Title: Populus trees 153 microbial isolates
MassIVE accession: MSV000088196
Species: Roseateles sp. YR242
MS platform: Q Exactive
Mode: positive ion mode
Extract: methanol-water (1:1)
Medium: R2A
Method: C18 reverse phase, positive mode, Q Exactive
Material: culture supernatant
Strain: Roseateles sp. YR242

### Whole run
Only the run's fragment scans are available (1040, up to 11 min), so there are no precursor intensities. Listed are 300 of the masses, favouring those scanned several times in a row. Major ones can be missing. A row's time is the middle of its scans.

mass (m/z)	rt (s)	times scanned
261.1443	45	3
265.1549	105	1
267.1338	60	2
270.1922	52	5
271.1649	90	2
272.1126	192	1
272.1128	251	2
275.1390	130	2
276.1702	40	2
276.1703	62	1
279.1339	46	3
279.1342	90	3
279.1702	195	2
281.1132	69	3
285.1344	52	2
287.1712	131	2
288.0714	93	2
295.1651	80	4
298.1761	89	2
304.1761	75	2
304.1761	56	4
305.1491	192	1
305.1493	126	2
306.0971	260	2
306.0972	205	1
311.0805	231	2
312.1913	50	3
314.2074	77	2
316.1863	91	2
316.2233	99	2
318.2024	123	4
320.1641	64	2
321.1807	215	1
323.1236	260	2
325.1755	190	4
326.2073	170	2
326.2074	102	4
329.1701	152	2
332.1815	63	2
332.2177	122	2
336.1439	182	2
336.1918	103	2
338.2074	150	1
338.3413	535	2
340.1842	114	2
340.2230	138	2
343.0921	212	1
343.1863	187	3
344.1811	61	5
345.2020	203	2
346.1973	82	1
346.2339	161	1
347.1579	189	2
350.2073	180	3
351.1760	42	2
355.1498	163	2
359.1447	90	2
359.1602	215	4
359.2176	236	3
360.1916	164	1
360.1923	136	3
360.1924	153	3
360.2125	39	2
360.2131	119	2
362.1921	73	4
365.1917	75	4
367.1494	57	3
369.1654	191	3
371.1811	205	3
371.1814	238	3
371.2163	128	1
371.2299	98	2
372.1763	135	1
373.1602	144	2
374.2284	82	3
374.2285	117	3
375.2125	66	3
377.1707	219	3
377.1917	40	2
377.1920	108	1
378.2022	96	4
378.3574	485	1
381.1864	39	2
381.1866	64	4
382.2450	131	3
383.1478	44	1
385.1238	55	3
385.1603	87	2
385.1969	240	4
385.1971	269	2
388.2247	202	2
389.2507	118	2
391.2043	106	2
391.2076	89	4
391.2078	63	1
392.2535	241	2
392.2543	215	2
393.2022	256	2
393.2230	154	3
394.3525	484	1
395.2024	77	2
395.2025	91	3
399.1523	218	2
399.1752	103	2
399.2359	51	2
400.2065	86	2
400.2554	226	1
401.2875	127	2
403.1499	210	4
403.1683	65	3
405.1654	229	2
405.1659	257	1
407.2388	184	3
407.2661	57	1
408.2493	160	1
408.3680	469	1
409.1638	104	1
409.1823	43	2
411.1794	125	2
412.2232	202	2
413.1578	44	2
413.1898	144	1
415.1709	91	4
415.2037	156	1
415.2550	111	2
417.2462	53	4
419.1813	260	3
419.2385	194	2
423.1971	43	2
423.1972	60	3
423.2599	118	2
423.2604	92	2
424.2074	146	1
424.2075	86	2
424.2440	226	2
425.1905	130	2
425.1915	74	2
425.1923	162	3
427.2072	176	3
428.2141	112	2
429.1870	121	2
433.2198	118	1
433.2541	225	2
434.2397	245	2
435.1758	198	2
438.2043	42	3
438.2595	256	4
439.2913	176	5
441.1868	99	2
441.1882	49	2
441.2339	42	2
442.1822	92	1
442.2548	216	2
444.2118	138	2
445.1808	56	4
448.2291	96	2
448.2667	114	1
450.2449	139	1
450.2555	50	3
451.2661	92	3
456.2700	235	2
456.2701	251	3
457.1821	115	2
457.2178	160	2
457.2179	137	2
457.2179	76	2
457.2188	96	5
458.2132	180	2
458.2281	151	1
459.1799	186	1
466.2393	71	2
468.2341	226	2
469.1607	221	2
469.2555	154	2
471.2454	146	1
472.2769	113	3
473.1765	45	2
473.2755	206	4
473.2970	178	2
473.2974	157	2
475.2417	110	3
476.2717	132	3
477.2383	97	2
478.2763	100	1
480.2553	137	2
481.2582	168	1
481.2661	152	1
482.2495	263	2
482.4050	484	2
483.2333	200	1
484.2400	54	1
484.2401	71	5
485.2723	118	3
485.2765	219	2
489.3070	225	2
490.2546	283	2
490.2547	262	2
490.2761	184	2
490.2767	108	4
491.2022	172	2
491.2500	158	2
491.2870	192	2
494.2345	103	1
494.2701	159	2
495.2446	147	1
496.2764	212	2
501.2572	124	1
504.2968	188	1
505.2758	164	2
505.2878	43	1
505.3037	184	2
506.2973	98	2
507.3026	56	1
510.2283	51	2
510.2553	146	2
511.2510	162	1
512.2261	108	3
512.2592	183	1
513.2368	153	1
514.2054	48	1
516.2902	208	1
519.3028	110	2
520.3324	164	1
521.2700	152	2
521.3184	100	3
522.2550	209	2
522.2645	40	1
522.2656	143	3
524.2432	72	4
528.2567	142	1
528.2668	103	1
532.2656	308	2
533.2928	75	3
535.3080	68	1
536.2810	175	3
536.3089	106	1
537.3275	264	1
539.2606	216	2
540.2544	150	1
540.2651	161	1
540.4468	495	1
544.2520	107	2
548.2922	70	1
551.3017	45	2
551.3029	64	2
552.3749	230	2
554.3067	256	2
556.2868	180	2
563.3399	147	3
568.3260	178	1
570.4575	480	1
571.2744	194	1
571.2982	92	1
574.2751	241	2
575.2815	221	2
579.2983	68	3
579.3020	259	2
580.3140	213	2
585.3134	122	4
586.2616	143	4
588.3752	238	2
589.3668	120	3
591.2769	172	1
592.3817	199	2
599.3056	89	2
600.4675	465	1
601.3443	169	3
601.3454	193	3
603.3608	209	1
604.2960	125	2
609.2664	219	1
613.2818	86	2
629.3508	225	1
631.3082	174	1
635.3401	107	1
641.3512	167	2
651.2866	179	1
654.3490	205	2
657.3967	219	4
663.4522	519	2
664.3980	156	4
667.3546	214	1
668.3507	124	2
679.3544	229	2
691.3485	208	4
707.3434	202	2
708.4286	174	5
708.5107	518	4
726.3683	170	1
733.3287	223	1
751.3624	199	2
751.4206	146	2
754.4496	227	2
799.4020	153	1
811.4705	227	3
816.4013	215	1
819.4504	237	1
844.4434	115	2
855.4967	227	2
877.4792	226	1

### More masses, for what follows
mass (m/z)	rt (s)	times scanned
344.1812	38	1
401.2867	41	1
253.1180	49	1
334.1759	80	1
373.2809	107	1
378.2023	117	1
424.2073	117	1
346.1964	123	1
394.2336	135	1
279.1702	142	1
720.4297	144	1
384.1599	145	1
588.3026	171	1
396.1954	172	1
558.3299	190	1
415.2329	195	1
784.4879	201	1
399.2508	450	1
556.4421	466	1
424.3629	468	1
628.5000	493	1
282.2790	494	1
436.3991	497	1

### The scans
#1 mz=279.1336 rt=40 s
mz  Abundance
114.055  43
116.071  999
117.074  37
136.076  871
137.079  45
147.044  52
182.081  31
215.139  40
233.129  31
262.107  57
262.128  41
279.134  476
Neutral formula C14H18N2O4 ([M+H]+); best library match tyrosyl-proline, SMILES NC(Cc1ccc(O)cc1)C(=O)N1CCCC1C(=O)O. Class: Organic acids and derivatives > Carboxylic acids and derivatives.
Fragment ions:
- 279.134 = precursor
- 262.107 = C14H16NO4+ (loss of NH3)
- 147.044 = C9H7O2+
- 136.076 = C8H10NO+ tyrosine immonium
- 116.071 = C5H10NO2+
- 114.055 = C5H8NO2+

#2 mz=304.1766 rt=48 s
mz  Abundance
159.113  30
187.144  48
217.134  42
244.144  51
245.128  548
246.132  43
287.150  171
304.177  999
[M+H]+ of C15H21N5O2; a weak lead is N=C(N)NCCCC1NC(=O)C(Cc2ccccc2)NC1=O or something close to it. Class: Carboxylic acids and derivatives.
Fragment ions:
- 304.177 = precursor
- 287.150 = C15H19N4O2+ (loss of NH3)
- 245.128 = C14H17N2O2+ (loss of CH5N3)
- 244.144 = C14H18N3O+ (loss of CH4N2O)
- 217.134 = C13H17N2O+ (loss of C2H5N3O)
- 187.144 = C9H19N2O2+
- 159.113 = C7H15N2O2+

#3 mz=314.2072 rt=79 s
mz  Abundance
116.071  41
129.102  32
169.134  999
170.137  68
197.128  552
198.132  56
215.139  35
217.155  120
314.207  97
[M+H]+ of C15H27N3O4; probably Pro-Val-Val, CC(C)C(NC(=O)C(NC(=O)C1CCCN1)C(C)C)C(=O)O or a near isomer. Class: Polypeptides.
Fragment ions:
- 314.207 = precursor
- 217.155 = C10H21N2O3+ (loss of C5H7NO)
- 197.128 = C10H17N2O2+
- 169.134 = C9H17N2O+
- 116.071 = C5H10NO2+

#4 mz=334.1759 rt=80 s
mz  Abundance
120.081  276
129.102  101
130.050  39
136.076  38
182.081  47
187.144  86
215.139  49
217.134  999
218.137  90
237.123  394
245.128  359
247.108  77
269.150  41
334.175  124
[M+H]+ of C17H23N3O4; a weak lead is Pro-Phe-Ala, CC(NC(=O)C(Cc1ccccc1)NC(=O)C1CCCN1)C(=O)O or something close to it. Class: Polypeptides.
Ranked candidates for C17H23N3O4 [M+H]+:
- 0.34 Pro-Phe-Ala, CC(NC(=O)C(Cc1ccccc1)NC(=O)C1CCCN1)C(=O)O
- 0.66 none of these
Fragment ions:
- 334.175 = precursor
- 269.150 = C13H21N2O4+ (loss of C4H3N)
- 247.108 = C13H15N2O3+ (loss of C4H9NO)
- 245.128 = C14H17N2O2+ (loss of C3H7NO2)
- 237.123 = C12H17N2O3+ (loss of C5H7NO)
- 217.134 = C13H17N2O+
- 215.139 = C10H19N2O3+
- 187.144 = C9H19N2O2+
- 182.081 = C9H12NO3+

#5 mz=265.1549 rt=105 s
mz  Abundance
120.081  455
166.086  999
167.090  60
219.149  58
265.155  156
[M+H]+ of C14H20N2O3; a weak lead is 2-(5-aminopentanoylamino)-3-phenylpropanoic acid, NCCCCC(=O)NC(Cc1ccccc1)C(=O)O or something close to it. Class: Carboxylic acids and derivatives.
Ranked candidates for C14H20N2O3 [M+H]+:
- 0.13 2-(5-aminopentanoylamino)-3-phenylpropanoic acid, NCCCCC(=O)NC(Cc1ccccc1)C(=O)O
- 0.11 2-(4-aminopentanoylamino)-3-phenylpropanoic acid, CC(N)CCC(=O)NC(Cc1ccccc1)C(=O)O
- 0.04 2-[(4-amino-2-methylbutanoyl)amino]-3-phenylpropanoic acid, CC(CCN)C(=O)NC(Cc1ccccc1)C(=O)O
- 0.72 none of these
Fragment ions:
- 265.155 = precursor
- 219.149 = C13H19N2O+ (loss of CH2O2)
- 166.086 = C9H12NO2+ (loss of C5H9NO)

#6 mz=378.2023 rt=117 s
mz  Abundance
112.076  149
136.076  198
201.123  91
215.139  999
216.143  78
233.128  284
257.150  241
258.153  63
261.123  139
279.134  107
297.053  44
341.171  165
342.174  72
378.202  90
[M+H]+ of C19H27N3O5; a weak lead is Tyr-Pro-Val, CC(C)C(NC(=O)C1CCCN1C(=O)C(N)Cc1ccc(O)cc1)C(=O)O or something close to it.
Ranked candidates for C19H27N3O5 [M+H]+:
- 0.14 Tyr-Pro-Val, CC(C)C(NC(=O)C1CCCN1C(=O)C(N)Cc1ccc(O)cc1)C(=O)O
- 0.86 none of these
Fragment ions:
- 378.202 = precursor
- 279.134 = C14H19N2O4+ (loss of C5H9NO)
- 261.123 = C14H17N2O3+
- 257.150 = C12H21N2O4+
- 233.128 = C13H17N2O2+
- 215.139 = C10H19N2O3+
- 201.123 = C9H17N2O3+
- 136.076 = C8H10NO+
- 112.076 = C6H10NO+

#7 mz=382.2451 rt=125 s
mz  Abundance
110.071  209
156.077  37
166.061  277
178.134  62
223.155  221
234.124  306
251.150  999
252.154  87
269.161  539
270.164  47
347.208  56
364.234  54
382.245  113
[M+H]+ of C18H31N5O4; a weak lead is CCC(C)C(N)C(=O)NC(Cc1cnc[nH]1)C(=O)NC(CC(C)C)C(=O)O or something close to it. Class: Polypeptides.
Fragment ions:
- 382.245 = precursor
- 364.234 = C18H30N5O3+ (loss of H2O)
- 347.208 = C18H27N4O3+ (loss of H2O + NH3)
- 269.161 = C12H21N4O3+
- 251.150 = C12H19N4O2+
- 234.124 = C12H16N3O2+
- 223.155 = C11H19N4O+
- 178.134 = C10H16N3+
- 166.061 = C7H8N3O2+
- 110.071 = C5H8N3+

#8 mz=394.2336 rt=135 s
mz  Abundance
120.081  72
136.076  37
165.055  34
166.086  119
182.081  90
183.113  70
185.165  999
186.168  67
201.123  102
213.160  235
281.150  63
[M+H]+ of C20H31N3O5; a weak lead is Val-Leu-Tyr, CC(C)CC(NC(=O)C(N)C(C)C)C(=O)NC(Cc1ccc(O)cc1)C(=O)O or something close to it. Class: Polypeptides.
Fragment ions:
- 281.150 = C14H21N2O4+
- 213.160 = C11H21N2O2+
- 201.123 = C9H17N2O3+
- 185.165 = C10H21N2O+
- 183.113 = C9H15N2O2+
- 182.081 = C9H12NO3+
- 166.086 = C9H12NO2+

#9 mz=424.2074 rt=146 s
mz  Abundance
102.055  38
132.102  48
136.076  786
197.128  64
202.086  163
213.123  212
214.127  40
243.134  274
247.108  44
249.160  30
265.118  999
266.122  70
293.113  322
[M+H]+ of C20H29N3O7; a weak lead is Tyr-Leu-Glu, CC(C)CC(NC(=O)C(N)Cc1ccc(O)cc1)C(=O)NC(CCC(=O)O)C(=O)O or something close to it.
Fragment ions:
- 293.113 = C14H17N2O5+
- 265.118 = C13H17N2O4+
- 247.108 = C13H15N2O3+
- 243.134 = C11H19N2O4+
- 213.123 = C10H17N2O3+
- 202.086 = C12H12NO2+
- 197.128 = C10H17N2O2+
- 136.076 = C8H10NO+
- 132.102 = C6H14NO2+

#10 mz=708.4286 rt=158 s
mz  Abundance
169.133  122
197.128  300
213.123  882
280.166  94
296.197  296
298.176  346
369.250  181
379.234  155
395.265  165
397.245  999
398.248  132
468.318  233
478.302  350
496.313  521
[M+H]+ of C34H57N7O9; probably CC(C)C(NC(=O)C(NC(=O)C1CCCN1C(=O)C(N)C(C)O)C(C)C)C(=O)NC(C(=O)N1CCCC1C(=O)N1CCCC1C(=O)O)C(C)C or a near isomer. Class: Polypeptides.
Fragment ions:
- 496.313 = C24H42N5O6+
- 298.176 = C14H24N3O4+
- 296.197 = C15H26N3O3+
- 280.166 = C14H22N3O3+
- 213.123 = C10H17N2O3+
- 197.128 = C10H17N2O2+
- 169.133 = C9H17N2O+

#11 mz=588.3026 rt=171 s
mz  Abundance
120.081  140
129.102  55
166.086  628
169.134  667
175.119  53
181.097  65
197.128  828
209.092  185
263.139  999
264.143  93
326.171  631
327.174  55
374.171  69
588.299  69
[M+H]+ of C29H41N5O8; probably CC(C)C(NC(=O)C1CCCN1)C(=O)NC(CCC(=O)O)C(=O)N1CCCC1C(=O)NC(Cc1ccccc1)C(=O)O or a near isomer. Class: Polypeptides.
Fragment ions:
- 588.299 = precursor
- 374.171 = C19H24N3O5+
- 326.171 = C15H24N3O5+
- 263.139 = C14H19N2O3+
- 209.092 = C10H13N2O3+
- 197.128 = C10H17N2O2+
- 181.097 = C9H13N2O2+
- 175.119 = C6H15N4O2+
- 169.134 = C9H17N2O+
- 166.086 = C9H12NO2+

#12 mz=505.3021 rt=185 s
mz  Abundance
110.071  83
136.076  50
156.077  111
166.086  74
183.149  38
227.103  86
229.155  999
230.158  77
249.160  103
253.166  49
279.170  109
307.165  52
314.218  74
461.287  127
[M+H]+ of C26H40N4O6; a weak lead is Neuromedin N (1-4), CCC(C)C(N)C(=O)N1CCCC1C(=O)NC(Cc1ccc(O)cc1)C(=O)NC(C(=O)O)C(C)CC or something close to it.
Fragment ions:
- 307.165 = C16H23N2O4+
- 279.170 = C15H23N2O3+
- 253.166 = C12H21N4O2+
- 249.160 = C14H21N2O2+
- 229.155 = C11H21N2O3+
- 227.103 = C10H15N2O4+
- 166.086 = C9H12NO2+
- 156.077 = C6H10N3O2+
- 136.076 = C8H10NO+
- 110.071 = C5H8N3+

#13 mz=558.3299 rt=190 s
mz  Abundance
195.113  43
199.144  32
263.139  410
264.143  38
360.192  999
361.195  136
[M+H]+ of C29H43N5O6; probably CC(C)C(N)C(=O)NC(C(=O)N1CCCC1C(=O)N1CCCC1C(=O)NC(Cc1ccccc1)C(=O)O)C(C)C or a near isomer. Class: Polypeptides.
Fragment ions:
- 360.192 = C19H26N3O4+
- 263.139 = C14H19N2O3+
- 195.113 = C10H15N2O2+

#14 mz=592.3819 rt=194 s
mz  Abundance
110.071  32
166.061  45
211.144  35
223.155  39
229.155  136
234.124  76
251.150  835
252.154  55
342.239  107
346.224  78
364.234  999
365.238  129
[M+H]+ of C29H49N7O6; a weak lead is CCC(C)C(NC(=O)C1CCCN1C(=O)C(Cc1cnc[nH]1)NC(=O)C(CC(C)C)NC(=O)C(N)CC(C)C)C(=O)O or something close to it. Class: Polypeptides.
Fragment ions:
- 364.234 = C18H30N5O3+
- 342.239 = C17H32N3O4+
- 251.150 = C12H19N4O2+
- 234.124 = C12H16N3O2+
- 229.155 = C11H21N2O3+
- 166.061 = C7H8N3O2+

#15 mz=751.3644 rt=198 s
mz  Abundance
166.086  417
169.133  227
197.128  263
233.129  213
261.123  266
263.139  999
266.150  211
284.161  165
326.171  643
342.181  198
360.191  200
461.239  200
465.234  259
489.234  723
[M+H]+ of C38H50N6O10; a weak lead is CC(C)C(NC(=O)C1CCCN1C(=O)C(N)Cc1ccc(O)cc1)C(=O)NC(CCC(=O)O)C(=O)N1CCCC1C(=O)NC(Cc1ccccc1)C(=O)O or something close to it. Class: Carboxylic acids and derivatives.
Ranked candidates for C38H50N6O10 [M+H]+:
- 0.22 CC(C)C(NC(=O)C1CCCN1C(=O)C(N)Cc1ccc(O)cc1)C(=O)NC(CCC(=O)O)C(=O)N1CCCC1C(=O)NC(Cc1ccccc1)C(=O)O
- 0.05 CC(C)C(NC(=O)C(N)Cc1ccc(O)cc1)C(=O)N1CCCC1C(=O)NC(CCC(=O)O)C(=O)N1CCCC1C(=O)NC(Cc1ccccc1)C(=O)O
- 0.73 none of these
Fragment ions:
- 489.234 = C24H33N4O7+
- 465.234 = C22H33N4O7+
- 360.191 = C19H26N3O4+
- 342.181 = C19H24N3O3+
- 326.171 = C15H24N3O5+
- 284.161 = C13H22N3O4+
- 266.150 = C13H20N3O3+
- 263.139 = C14H19N2O3+
- 261.123 = C14H17N2O3+
- 233.129 = C13H17N2O2+
- 197.128 = C10H17N2O2+
- 169.133 = C9H17N2O+
- 166.086 = C9H12NO2+

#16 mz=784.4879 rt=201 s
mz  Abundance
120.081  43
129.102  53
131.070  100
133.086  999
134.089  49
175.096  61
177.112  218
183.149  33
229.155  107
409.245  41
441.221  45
Tentatively HO-PEG17-OH, OCCOCCOCCOCCOCCOCCOCCOCCOCCOCCOCCOCCOCCOCCOCCOCCOCCO (C34H70O18, [M+NH4]+). Class: Organooxygen compounds.
Ranked candidates for C34H70O18 [M+NH4]+:
- 0.55 HO-PEG17-OH, OCCOCCOCCOCCOCCOCCOCCOCCOCCOCCOCCOCCOCCOCCOCCOCCOCCO
- 0.45 none of these
Fragment ions:
- 409.245 = C19H37O9+
- 177.112 = C8H17O4+
- 175.096 = C8H15O4+
- 133.086 = C6H13O3+
- 131.070 = C6H11O3+

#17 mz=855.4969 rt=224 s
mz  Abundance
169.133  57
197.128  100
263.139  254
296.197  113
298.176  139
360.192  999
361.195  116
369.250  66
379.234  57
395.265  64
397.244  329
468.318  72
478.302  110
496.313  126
[M+H]+ of C43H66N8O10; a weak lead is CC(C)C(NC(=O)C(NC(=O)C1CCCN1C(=O)C(N)C(C)O)C(C)C)C(=O)NC(C(=O)N1CCCC1C(=O)N1CCCC1C(=O)NC(Cc1ccccc1)C(=O)O)C(C)C or something close to it. Class: Polypeptides.
Fragment ions:
- 360.192 = C19H26N3O4+
- 298.176 = C14H24N3O4+
- 296.197 = C15H26N3O3+
- 263.139 = C14H19N2O3+
- 197.128 = C10H17N2O2+
- 169.133 = C9H17N2O+

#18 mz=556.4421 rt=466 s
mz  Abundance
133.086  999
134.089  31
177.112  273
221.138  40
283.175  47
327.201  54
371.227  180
[M+NH4]+ of C28H58O9; a weak lead is Octaethylene glycol monododecyl ether, CCCCCCCCCCCCOCCOCCOCCOCCOCCOCCOCCOCCO or something close to it. Class: Organooxygen compounds.
Fragment ions:
- 371.227 = C16H35O9+
- 327.201 = C14H31O8+
- 283.175 = C12H27O7+
- 221.138 = C10H21O5+
- 177.112 = C8H17O4+
- 133.086 = C6H13O3+

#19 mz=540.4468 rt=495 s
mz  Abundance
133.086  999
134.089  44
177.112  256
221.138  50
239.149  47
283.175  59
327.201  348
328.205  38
[M+NH4]+ of C28H58O8; a weak lead is CCCCCCCCCCCCCCOCCOCCOCCOCCOCCOCCOCCO or something close to it. Class: Organooxygen compounds.
Fragment ions:
- 327.201 = C14H31O8+
- 283.175 = C12H27O7+
- 239.149 = C10H23O6+

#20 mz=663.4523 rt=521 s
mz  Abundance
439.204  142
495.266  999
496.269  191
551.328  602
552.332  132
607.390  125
[M+H]+ of C42H63O4P, probably Tris(2,4-di-tert-butylphenyl)phosphate, CC(C)(C)c1ccc(OP(=O)(Oc2ccc(C(C)(C)C)cc2C(C)(C)C)Oc2ccc(C(C)(C)C)cc2C(C)(C)C)c(C(C)(C)C)c1. Class: Organic phosphoric acids and derivatives.
Ranked candidates for C42H63O4P [M+H]+:
- 0.83 Tris(2,4-di-tert-butylphenyl)phosphate, CC(C)(C)c1ccc(OP(=O)(Oc2ccc(C(C)(C)C)cc2C(C)(C)C)Oc2ccc(C(C)(C)C)cc2C(C)(C)C)c(C(C)(C)C)c1
- 0.17 none of these
Fragment ions:
- 607.390 = C38H56O4P+ (loss of C4H8)
- 551.328 = C34H48O4P+
- 495.266 = C30H40O4P+
- 439.204 = C26H32O4P+

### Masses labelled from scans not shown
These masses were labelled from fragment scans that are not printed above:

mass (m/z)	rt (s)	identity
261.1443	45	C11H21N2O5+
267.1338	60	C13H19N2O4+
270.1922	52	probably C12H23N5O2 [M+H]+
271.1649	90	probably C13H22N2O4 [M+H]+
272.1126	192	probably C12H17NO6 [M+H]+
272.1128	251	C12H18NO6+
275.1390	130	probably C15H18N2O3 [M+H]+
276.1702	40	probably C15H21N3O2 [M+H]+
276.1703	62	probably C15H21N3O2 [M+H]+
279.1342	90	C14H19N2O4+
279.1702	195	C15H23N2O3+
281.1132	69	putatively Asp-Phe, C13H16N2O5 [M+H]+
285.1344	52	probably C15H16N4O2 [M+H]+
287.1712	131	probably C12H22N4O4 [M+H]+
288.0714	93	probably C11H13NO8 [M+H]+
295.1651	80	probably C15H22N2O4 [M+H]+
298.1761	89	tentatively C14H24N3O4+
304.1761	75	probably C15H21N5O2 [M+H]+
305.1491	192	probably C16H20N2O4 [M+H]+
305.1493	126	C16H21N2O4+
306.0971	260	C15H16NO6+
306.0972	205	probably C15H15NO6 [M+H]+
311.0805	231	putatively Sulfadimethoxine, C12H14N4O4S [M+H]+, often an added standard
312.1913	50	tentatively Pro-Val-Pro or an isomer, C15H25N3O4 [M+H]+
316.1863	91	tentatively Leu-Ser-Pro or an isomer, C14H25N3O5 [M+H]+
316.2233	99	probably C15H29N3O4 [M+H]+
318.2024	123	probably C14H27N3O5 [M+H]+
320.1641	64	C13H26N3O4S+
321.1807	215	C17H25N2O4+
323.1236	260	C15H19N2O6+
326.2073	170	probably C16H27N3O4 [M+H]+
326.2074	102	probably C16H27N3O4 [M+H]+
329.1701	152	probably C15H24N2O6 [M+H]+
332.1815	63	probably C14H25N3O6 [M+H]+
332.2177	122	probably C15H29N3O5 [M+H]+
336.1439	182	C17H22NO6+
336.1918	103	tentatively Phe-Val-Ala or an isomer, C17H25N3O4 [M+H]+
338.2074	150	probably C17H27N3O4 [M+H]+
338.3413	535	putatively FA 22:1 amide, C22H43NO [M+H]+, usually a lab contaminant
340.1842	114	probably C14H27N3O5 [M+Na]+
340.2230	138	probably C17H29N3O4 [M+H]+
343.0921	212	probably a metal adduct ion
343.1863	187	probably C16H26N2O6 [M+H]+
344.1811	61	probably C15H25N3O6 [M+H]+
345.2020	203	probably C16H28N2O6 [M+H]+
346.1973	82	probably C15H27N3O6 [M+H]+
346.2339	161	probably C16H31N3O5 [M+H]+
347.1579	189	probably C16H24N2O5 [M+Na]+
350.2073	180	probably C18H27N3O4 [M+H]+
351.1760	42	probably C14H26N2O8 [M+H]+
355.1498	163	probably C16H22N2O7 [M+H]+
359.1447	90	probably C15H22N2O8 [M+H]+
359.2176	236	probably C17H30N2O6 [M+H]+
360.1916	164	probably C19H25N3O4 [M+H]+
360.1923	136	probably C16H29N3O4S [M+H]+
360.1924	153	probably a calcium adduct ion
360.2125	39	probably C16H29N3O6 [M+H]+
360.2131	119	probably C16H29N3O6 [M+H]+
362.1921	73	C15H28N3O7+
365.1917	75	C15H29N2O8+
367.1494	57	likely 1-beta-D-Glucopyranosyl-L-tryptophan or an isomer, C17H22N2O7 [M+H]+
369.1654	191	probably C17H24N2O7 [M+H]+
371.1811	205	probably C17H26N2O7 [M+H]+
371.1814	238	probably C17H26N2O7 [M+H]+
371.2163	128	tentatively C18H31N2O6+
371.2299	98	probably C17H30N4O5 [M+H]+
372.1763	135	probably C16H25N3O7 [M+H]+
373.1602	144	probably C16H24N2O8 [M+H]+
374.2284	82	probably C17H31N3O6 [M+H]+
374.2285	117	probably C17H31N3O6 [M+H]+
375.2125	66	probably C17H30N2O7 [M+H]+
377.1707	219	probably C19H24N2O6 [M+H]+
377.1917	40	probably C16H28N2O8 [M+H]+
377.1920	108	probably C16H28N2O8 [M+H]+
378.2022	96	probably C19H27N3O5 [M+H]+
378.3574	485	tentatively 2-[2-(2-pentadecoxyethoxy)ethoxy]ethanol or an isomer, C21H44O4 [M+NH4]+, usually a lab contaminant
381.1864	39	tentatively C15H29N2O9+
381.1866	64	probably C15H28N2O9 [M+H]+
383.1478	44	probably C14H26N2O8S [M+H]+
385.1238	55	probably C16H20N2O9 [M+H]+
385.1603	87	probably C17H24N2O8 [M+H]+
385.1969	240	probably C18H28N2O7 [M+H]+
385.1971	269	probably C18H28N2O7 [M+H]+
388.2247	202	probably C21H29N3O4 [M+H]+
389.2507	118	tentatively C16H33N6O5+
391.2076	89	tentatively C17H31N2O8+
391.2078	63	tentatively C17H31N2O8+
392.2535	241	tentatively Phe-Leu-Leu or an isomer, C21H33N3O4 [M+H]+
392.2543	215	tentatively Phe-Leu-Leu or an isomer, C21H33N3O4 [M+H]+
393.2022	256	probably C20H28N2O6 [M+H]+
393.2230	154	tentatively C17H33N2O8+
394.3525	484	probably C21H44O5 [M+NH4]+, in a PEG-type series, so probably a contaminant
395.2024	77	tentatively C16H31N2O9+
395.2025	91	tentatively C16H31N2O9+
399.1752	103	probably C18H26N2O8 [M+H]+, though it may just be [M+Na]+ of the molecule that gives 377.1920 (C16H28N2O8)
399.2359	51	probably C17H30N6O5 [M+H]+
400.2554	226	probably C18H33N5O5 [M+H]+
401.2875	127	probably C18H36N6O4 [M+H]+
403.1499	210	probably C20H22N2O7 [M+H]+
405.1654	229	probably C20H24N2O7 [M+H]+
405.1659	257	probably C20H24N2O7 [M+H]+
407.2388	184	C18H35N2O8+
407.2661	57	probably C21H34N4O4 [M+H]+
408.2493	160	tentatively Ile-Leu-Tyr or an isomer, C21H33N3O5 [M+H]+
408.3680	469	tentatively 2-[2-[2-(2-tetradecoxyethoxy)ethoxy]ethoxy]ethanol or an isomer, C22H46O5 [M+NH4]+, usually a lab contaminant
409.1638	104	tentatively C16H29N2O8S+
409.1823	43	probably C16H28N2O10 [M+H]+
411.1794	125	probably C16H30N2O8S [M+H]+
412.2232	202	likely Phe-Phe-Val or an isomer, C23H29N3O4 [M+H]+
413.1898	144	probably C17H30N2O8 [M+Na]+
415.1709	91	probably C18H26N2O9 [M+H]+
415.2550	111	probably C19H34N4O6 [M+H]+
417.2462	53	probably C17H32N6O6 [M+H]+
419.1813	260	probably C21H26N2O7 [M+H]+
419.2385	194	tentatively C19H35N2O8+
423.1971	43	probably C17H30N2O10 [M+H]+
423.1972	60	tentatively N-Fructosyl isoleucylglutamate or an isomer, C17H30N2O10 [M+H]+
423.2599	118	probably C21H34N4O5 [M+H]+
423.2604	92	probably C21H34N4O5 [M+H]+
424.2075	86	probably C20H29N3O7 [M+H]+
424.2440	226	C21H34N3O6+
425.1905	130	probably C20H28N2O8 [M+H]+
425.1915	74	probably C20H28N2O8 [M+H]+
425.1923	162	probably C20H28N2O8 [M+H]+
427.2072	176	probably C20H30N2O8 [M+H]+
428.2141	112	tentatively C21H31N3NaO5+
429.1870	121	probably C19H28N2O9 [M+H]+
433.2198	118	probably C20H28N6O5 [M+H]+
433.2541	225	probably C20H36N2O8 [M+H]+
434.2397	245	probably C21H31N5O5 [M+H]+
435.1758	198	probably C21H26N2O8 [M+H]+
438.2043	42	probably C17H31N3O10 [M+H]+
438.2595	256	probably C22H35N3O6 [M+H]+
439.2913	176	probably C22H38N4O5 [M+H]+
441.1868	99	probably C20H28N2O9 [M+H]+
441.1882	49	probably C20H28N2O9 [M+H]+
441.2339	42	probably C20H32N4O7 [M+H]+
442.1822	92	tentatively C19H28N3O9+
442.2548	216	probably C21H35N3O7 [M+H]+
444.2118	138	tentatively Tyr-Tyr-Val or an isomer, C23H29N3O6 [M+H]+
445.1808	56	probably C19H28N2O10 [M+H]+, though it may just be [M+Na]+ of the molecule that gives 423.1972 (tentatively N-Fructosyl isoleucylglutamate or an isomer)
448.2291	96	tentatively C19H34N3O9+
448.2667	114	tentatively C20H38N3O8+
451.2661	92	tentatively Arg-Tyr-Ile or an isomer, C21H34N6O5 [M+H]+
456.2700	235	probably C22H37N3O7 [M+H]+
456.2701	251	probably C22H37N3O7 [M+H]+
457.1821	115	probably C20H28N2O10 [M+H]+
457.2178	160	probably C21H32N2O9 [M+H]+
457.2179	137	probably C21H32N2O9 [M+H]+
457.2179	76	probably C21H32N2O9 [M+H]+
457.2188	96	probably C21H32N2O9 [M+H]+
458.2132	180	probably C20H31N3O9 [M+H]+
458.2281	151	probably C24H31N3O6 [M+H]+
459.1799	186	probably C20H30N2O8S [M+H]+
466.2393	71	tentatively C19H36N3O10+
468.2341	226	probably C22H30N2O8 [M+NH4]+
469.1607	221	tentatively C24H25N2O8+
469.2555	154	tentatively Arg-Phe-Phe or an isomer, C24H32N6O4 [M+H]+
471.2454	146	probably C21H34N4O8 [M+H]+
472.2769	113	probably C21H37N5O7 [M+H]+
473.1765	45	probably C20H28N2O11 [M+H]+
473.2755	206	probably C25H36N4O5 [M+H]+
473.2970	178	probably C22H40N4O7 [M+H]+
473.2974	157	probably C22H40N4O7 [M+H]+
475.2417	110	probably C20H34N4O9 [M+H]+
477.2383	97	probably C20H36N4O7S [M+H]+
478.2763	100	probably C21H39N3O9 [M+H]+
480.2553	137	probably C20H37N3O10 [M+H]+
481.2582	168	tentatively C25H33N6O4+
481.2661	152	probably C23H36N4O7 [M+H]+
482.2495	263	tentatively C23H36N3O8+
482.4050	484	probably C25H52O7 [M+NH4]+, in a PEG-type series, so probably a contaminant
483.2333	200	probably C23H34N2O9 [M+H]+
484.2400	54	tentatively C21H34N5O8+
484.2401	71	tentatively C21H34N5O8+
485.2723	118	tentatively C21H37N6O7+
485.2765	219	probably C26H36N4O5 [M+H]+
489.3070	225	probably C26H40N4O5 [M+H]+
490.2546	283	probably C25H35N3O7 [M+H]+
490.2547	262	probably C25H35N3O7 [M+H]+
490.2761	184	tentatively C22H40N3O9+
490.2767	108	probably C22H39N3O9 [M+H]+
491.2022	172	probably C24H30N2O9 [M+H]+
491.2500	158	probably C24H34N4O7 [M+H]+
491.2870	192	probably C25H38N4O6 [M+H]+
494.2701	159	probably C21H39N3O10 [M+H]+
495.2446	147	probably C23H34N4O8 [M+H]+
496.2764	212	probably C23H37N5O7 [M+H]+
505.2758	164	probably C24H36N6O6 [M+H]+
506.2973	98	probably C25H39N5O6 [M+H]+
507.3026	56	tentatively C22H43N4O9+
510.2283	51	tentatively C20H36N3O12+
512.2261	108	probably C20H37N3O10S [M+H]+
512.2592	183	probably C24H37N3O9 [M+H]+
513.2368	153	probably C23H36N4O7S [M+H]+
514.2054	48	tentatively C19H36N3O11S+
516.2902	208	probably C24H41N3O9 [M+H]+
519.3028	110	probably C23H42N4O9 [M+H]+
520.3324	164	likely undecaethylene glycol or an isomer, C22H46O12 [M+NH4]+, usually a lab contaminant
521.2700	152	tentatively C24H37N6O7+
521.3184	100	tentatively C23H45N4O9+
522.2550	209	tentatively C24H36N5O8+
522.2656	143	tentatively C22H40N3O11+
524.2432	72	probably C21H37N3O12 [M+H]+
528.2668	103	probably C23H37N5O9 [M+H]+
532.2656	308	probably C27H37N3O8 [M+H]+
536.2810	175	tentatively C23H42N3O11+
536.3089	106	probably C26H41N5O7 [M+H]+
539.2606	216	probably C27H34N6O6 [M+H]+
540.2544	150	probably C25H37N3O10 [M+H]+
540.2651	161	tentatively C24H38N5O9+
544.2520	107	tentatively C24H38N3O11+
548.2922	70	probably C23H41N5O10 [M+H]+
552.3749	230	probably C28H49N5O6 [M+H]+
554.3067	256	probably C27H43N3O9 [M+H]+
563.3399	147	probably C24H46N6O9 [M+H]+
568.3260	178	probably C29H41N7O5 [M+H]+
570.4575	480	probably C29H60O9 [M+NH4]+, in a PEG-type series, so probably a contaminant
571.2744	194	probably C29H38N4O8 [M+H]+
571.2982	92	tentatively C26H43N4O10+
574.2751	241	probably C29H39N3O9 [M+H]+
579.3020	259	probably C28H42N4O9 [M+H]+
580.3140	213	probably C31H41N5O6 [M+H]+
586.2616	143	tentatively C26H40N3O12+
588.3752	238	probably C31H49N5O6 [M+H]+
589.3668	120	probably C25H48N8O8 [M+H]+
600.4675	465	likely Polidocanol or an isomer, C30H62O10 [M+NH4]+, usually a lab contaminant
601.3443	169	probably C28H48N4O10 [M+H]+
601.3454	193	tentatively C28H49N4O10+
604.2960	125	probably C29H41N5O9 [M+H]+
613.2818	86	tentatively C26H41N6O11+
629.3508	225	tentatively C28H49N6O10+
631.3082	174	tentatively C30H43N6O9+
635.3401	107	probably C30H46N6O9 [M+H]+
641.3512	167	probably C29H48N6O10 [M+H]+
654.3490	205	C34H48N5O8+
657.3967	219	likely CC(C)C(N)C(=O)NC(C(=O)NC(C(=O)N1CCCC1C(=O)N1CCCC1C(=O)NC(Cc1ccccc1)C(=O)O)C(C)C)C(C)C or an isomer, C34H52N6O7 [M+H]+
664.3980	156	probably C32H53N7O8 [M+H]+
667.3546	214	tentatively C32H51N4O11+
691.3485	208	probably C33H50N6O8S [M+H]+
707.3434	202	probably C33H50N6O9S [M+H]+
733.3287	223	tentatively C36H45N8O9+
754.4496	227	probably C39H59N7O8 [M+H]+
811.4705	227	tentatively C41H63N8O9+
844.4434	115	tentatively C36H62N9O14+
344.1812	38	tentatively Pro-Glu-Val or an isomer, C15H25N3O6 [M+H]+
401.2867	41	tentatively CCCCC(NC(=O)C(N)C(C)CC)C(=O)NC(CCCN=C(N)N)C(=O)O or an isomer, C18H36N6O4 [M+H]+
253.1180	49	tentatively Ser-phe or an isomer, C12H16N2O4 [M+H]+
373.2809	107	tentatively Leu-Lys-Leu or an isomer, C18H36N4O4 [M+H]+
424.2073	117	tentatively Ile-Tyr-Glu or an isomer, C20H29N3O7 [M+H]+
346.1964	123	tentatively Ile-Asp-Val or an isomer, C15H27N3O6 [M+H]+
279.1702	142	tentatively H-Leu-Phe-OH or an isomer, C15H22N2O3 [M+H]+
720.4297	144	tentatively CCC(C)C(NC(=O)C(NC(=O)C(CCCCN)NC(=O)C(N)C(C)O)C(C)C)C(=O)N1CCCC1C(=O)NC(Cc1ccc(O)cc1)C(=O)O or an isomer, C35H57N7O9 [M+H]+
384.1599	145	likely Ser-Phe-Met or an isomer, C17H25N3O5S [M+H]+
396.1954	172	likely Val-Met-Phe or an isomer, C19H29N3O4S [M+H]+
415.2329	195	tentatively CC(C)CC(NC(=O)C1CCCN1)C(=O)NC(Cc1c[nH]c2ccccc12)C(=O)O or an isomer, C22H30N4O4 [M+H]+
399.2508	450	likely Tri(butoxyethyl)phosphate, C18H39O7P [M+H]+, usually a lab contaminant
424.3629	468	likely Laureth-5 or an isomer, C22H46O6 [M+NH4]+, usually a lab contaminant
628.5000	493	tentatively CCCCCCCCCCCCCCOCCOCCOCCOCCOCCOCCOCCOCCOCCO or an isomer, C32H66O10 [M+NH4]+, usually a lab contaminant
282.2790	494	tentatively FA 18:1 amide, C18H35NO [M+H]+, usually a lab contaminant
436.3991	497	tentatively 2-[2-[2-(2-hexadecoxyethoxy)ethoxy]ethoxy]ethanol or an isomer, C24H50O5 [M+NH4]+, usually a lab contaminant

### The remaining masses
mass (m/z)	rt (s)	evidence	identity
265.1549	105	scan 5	tentatively 2-(5-aminopentanoylamino)-3-phenylpropanoic acid or an isomer, C14H20N2O3 [M+H]+
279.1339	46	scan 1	putatively tyrosyl-proline, C14H18N2O4 [M+H]+
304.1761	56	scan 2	tentatively N=C(N)NCCCC1NC(=O)C(Cc2ccccc2)NC1=O or an isomer, C15H21N5O2 [M+H]+
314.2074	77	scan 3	likely Pro-Val-Val or an isomer, C15H27N3O4 [M+H]+
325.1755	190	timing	probably [M+H-H2O]+ of the molecule that gives 343.1863 (C16H26N2O6)
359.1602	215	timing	probably [M+H-H2O]+ of the molecule that gives 377.1707 (C19H24N2O6)
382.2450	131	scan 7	tentatively CCC(C)C(N)C(=O)NC(Cc1cnc[nH]1)C(=O)NC(CC(C)C)C(=O)O or an isomer, C18H31N5O4 [M+H]+
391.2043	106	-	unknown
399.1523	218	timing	probably [M+Na]+ of the molecule that gives 377.1707 (C19H24N2O6)
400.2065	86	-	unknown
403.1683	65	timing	probably [M+Na]+ of the molecule that gives 381.1866 (C15H28N2O9)
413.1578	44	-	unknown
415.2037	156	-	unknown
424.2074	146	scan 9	tentatively Tyr-Leu-Glu or an isomer, C20H29N3O7 [M+H]+
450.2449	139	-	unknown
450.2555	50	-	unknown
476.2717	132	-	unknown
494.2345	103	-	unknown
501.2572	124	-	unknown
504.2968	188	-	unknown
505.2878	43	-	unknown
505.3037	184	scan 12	tentatively Neuromedin N (1-4) or an isomer, C26H40N4O6 [M+H]+
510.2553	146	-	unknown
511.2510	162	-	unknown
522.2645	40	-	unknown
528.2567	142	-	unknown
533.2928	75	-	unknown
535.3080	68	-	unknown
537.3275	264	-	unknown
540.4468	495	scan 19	tentatively CCCCCCCCCCCCCCOCCOCCOCCOCCOCCOCCOCCO or an isomer, C28H58O8 [M+NH4]+, usually a lab contaminant
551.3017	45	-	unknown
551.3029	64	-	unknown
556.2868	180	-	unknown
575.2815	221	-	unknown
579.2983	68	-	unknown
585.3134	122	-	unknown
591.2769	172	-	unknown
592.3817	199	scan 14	tentatively CCC(C)C(NC(=O)C1CCCN1C(=O)C(Cc1cnc[nH]1)NC(=O)C(CC(C)C)NC(=O)C(N)CC(C)C)C(=O)O or an isomer, C29H49N7O6 [M+H]+
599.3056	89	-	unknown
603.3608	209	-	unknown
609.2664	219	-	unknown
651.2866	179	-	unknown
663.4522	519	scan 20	likely Tris(2,4-di-tert-butylphenyl)phosphate, C42H63O4P [M+H]+, usually a lab contaminant
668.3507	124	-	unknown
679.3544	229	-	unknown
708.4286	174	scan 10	likely CC(C)C(NC(=O)C(NC(=O)C1CCCN1C(=O)C(N)C(C)O)C(C)C)C(=O)NC(C(=O)N1CCCC1C(=O)N1CCCC1C(=O)O)C(C)C or an isomer, C34H57N7O9 [M+H]+
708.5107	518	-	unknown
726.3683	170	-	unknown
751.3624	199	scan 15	tentatively CC(C)C(NC(=O)C1CCCN1C(=O)C(N)Cc1ccc(O)cc1)C(=O)NC(CCC(=O)O)C(=O)N1CCCC1C(=O)NC(Cc1ccccc1)C(=O)O or an isomer, C38H50N6O10 [M+H]+
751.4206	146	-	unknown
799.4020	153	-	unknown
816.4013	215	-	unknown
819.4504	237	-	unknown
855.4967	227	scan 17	tentatively CC(C)C(NC(=O)C(NC(=O)C1CCCN1C(=O)C(N)C(C)O)C(C)C)C(=O)NC(C(=O)N1CCCC1C(=O)N1CCCC1C(=O)NC(Cc1ccccc1)C(=O)O)C(C)C or an isomer, C43H66N8O10 [M+H]+
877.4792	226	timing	probably [M+Na]+ of the molecule that gives 855.4967 (C43H66N8O10)
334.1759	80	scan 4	tentatively Pro-Phe-Ala or an isomer, C17H23N3O4 [M+H]+
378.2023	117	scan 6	tentatively Tyr-Pro-Val or an isomer, C19H27N3O5 [M+H]+
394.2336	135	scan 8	tentatively Val-Leu-Tyr or an isomer, C20H31N3O5 [M+H]+
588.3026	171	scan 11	likely CC(C)C(NC(=O)C1CCCN1)C(=O)NC(CCC(=O)O)C(=O)N1CCCC1C(=O)NC(Cc1ccccc1)C(=O)O or an isomer, C29H41N5O8 [M+H]+
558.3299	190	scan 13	likely CC(C)C(N)C(=O)NC(C(=O)N1CCCC1C(=O)N1CCCC1C(=O)NC(Cc1ccccc1)C(=O)O)C(C)C or an isomer, C29H43N5O6 [M+H]+
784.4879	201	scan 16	tentatively HO-PEG17-OH, C34H70O18 [M+NH4]+, usually a lab contaminant
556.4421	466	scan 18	tentatively Octaethylene glycol monododecyl ether or an isomer, C28H58O9 [M+NH4]+, usually a lab contaminant

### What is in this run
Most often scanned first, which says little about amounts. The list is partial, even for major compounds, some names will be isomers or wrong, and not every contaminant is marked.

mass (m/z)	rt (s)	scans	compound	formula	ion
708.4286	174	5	likely CC(C)C(NC(=O)C(NC(=O)C1CCCN1C(=O)C(N)C(C)O)C(C)C)C(=O)NC(C(=O)N1CCCC1C(=O)N1CCCC1C(=O)O)C(C)C or an isomer	C34H57N7O9	[M+H]+
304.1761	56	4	tentatively N=C(N)NCCCC1NC(=O)C(Cc2ccccc2)NC1=O or an isomer	C15H21N5O2	[M+H]+
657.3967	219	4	likely CC(C)C(N)C(=O)NC(C(=O)NC(C(=O)N1CCCC1C(=O)N1CCCC1C(=O)NC(Cc1ccccc1)C(=O)O)C(C)C)C(C)C or an isomer	C34H52N6O7	[M+H]+
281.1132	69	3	putatively Asp-Phe	C13H16N2O5	[M+H]+
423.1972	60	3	tentatively N-Fructosyl isoleucylglutamate or an isomer	C17H30N2O10	[M+H]+
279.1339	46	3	putatively tyrosyl-proline	C14H18N2O4	[M+H]+
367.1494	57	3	likely 1-beta-D-Glucopyranosyl-L-tryptophan or an isomer	C17H22N2O7	[M+H]+
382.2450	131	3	tentatively CCC(C)C(N)C(=O)NC(Cc1cnc[nH]1)C(=O)NC(CC(C)C)C(=O)O or an isomer	C18H31N5O4	[M+H]+
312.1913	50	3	tentatively Pro-Val-Pro or an isomer	C15H25N3O4	[M+H]+
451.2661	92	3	tentatively Arg-Tyr-Ile or an isomer	C21H34N6O5	[M+H]+
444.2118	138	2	tentatively Tyr-Tyr-Val or an isomer	C23H29N3O6	[M+H]+
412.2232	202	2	likely Phe-Phe-Val or an isomer	C23H29N3O4	[M+H]+
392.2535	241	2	tentatively Phe-Leu-Leu or an isomer	C21H33N3O4	[M+H]+
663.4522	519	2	likely Tris(2,4-di-tert-butylphenyl)phosphate, usually a lab contaminant	C42H63O4P	[M+H]+
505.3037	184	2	tentatively Neuromedin N (1-4) or an isomer	C26H40N4O6	[M+H]+
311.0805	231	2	putatively Sulfadimethoxine, often an added standard	C12H14N4O4S	[M+H]+
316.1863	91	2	tentatively Leu-Ser-Pro or an isomer	C14H25N3O5	[M+H]+
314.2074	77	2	likely Pro-Val-Val or an isomer	C15H27N3O4	[M+H]+
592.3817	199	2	tentatively CCC(C)C(NC(=O)C1CCCN1C(=O)C(Cc1cnc[nH]1)NC(=O)C(CC(C)C)NC(=O)C(N)CC(C)C)C(=O)O or an isomer	C29H49N7O6	[M+H]+
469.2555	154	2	tentatively Arg-Phe-Phe or an isomer	C24H32N6O4	[M+H]+
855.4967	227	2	tentatively CC(C)C(NC(=O)C(NC(=O)C1CCCN1C(=O)C(N)C(C)O)C(C)C)C(=O)NC(C(=O)N1CCCC1C(=O)N1CCCC1C(=O)NC(Cc1ccccc1)C(=O)O)C(C)C or an isomer	C43H66N8O10	[M+H]+
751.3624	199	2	tentatively CC(C)C(NC(=O)C1CCCN1C(=O)C(N)Cc1ccc(O)cc1)C(=O)NC(CCC(=O)O)C(=O)N1CCCC1C(=O)NC(Cc1ccccc1)C(=O)O or an isomer	C38H50N6O10	[M+H]+
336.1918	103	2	tentatively Phe-Val-Ala or an isomer	C17H25N3O4	[M+H]+
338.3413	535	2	putatively FA 22:1 amide, usually a lab contaminant	C22H43NO	[M+H]+
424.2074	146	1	tentatively Tyr-Leu-Glu or an isomer	C20H29N3O7	[M+H]+
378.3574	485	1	tentatively 2-[2-(2-pentadecoxyethoxy)ethoxy]ethanol or an isomer, usually a lab contaminant	C21H44O4	[M+NH4]+
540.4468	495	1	tentatively CCCCCCCCCCCCCCOCCOCCOCCOCCOCCOCCOCCO or an isomer, usually a lab contaminant	C28H58O8	[M+NH4]+
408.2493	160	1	tentatively Ile-Leu-Tyr or an isomer	C21H33N3O5	[M+H]+
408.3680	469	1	tentatively 2-[2-[2-(2-tetradecoxyethoxy)ethoxy]ethoxy]ethanol or an isomer, usually a lab contaminant	C22H46O5	[M+NH4]+
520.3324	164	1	likely undecaethylene glycol or an isomer, usually a lab contaminant	C22H46O12	[M+NH4]+
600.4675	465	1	likely Polidocanol or an isomer, usually a lab contaminant	C30H62O10	[M+NH4]+
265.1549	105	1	tentatively 2-(5-aminopentanoylamino)-3-phenylpropanoic acid or an isomer	C14H20N2O3	[M+H]+
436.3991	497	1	tentatively 2-[2-[2-(2-hexadecoxyethoxy)ethoxy]ethoxy]ethanol or an isomer, usually a lab contaminant	C24H50O5	[M+NH4]+
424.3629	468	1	likely Laureth-5 or an isomer, usually a lab contaminant	C22H46O6	[M+NH4]+
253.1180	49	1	tentatively Ser-phe or an isomer	C12H16N2O4	[M+H]+
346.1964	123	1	tentatively Ile-Asp-Val or an isomer	C15H27N3O6	[M+H]+
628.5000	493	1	tentatively CCCCCCCCCCCCCCOCCOCCOCCOCCOCCOCCOCCOCCOCCO or an isomer, usually a lab contaminant	C32H66O10	[M+NH4]+
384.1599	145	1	likely Ser-Phe-Met or an isomer	C17H25N3O5S	[M+H]+
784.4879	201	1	tentatively HO-PEG17-OH, usually a lab contaminant	C34H70O18	[M+NH4]+
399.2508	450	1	likely Tri(butoxyethyl)phosphate, usually a lab contaminant	C18H39O7P	[M+H]+
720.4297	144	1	tentatively CCC(C)C(NC(=O)C(NC(=O)C(CCCCN)NC(=O)C(N)C(C)O)C(C)C)C(=O)N1CCCC1C(=O)NC(Cc1ccc(O)cc1)C(=O)O or an isomer	C35H57N7O9	[M+H]+
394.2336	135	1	tentatively Val-Leu-Tyr or an isomer	C20H31N3O5	[M+H]+
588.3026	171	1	likely CC(C)C(NC(=O)C1CCCN1)C(=O)NC(CCC(=O)O)C(=O)N1CCCC1C(=O)NC(Cc1ccccc1)C(=O)O or an isomer	C29H41N5O8	[M+H]+
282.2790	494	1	tentatively FA 18:1 amide, usually a lab contaminant	C18H35NO	[M+H]+
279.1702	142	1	tentatively H-Leu-Phe-OH or an isomer	C15H22N2O3	[M+H]+
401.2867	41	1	tentatively CCCCC(NC(=O)C(N)C(C)CC)C(=O)NC(CCCN=C(N)N)C(=O)O or an isomer	C18H36N6O4	[M+H]+
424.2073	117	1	tentatively Ile-Tyr-Glu or an isomer	C20H29N3O7	[M+H]+
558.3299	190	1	likely CC(C)C(N)C(=O)NC(C(=O)N1CCCC1C(=O)N1CCCC1C(=O)NC(Cc1ccccc1)C(=O)O)C(C)C or an isomer	C29H43N5O6	[M+H]+
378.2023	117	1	tentatively Tyr-Pro-Val or an isomer	C19H27N3O5	[M+H]+
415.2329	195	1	tentatively CC(C)CC(NC(=O)C1CCCN1)C(=O)NC(Cc1c[nH]c2ccccc12)C(=O)O or an isomer	C22H30N4O4	[M+H]+
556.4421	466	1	tentatively Octaethylene glycol monododecyl ether or an isomer, usually a lab contaminant	C28H58O9	[M+NH4]+
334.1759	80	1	tentatively Pro-Phe-Ala or an isomer	C17H23N3O4	[M+H]+
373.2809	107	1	tentatively Leu-Lys-Leu or an isomer	C18H36N4O4	[M+H]+
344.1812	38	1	tentatively Pro-Glu-Val or an isomer	C15H25N3O6	[M+H]+
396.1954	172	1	likely Val-Met-Phe or an isomer	C19H29N3O4S	[M+H]+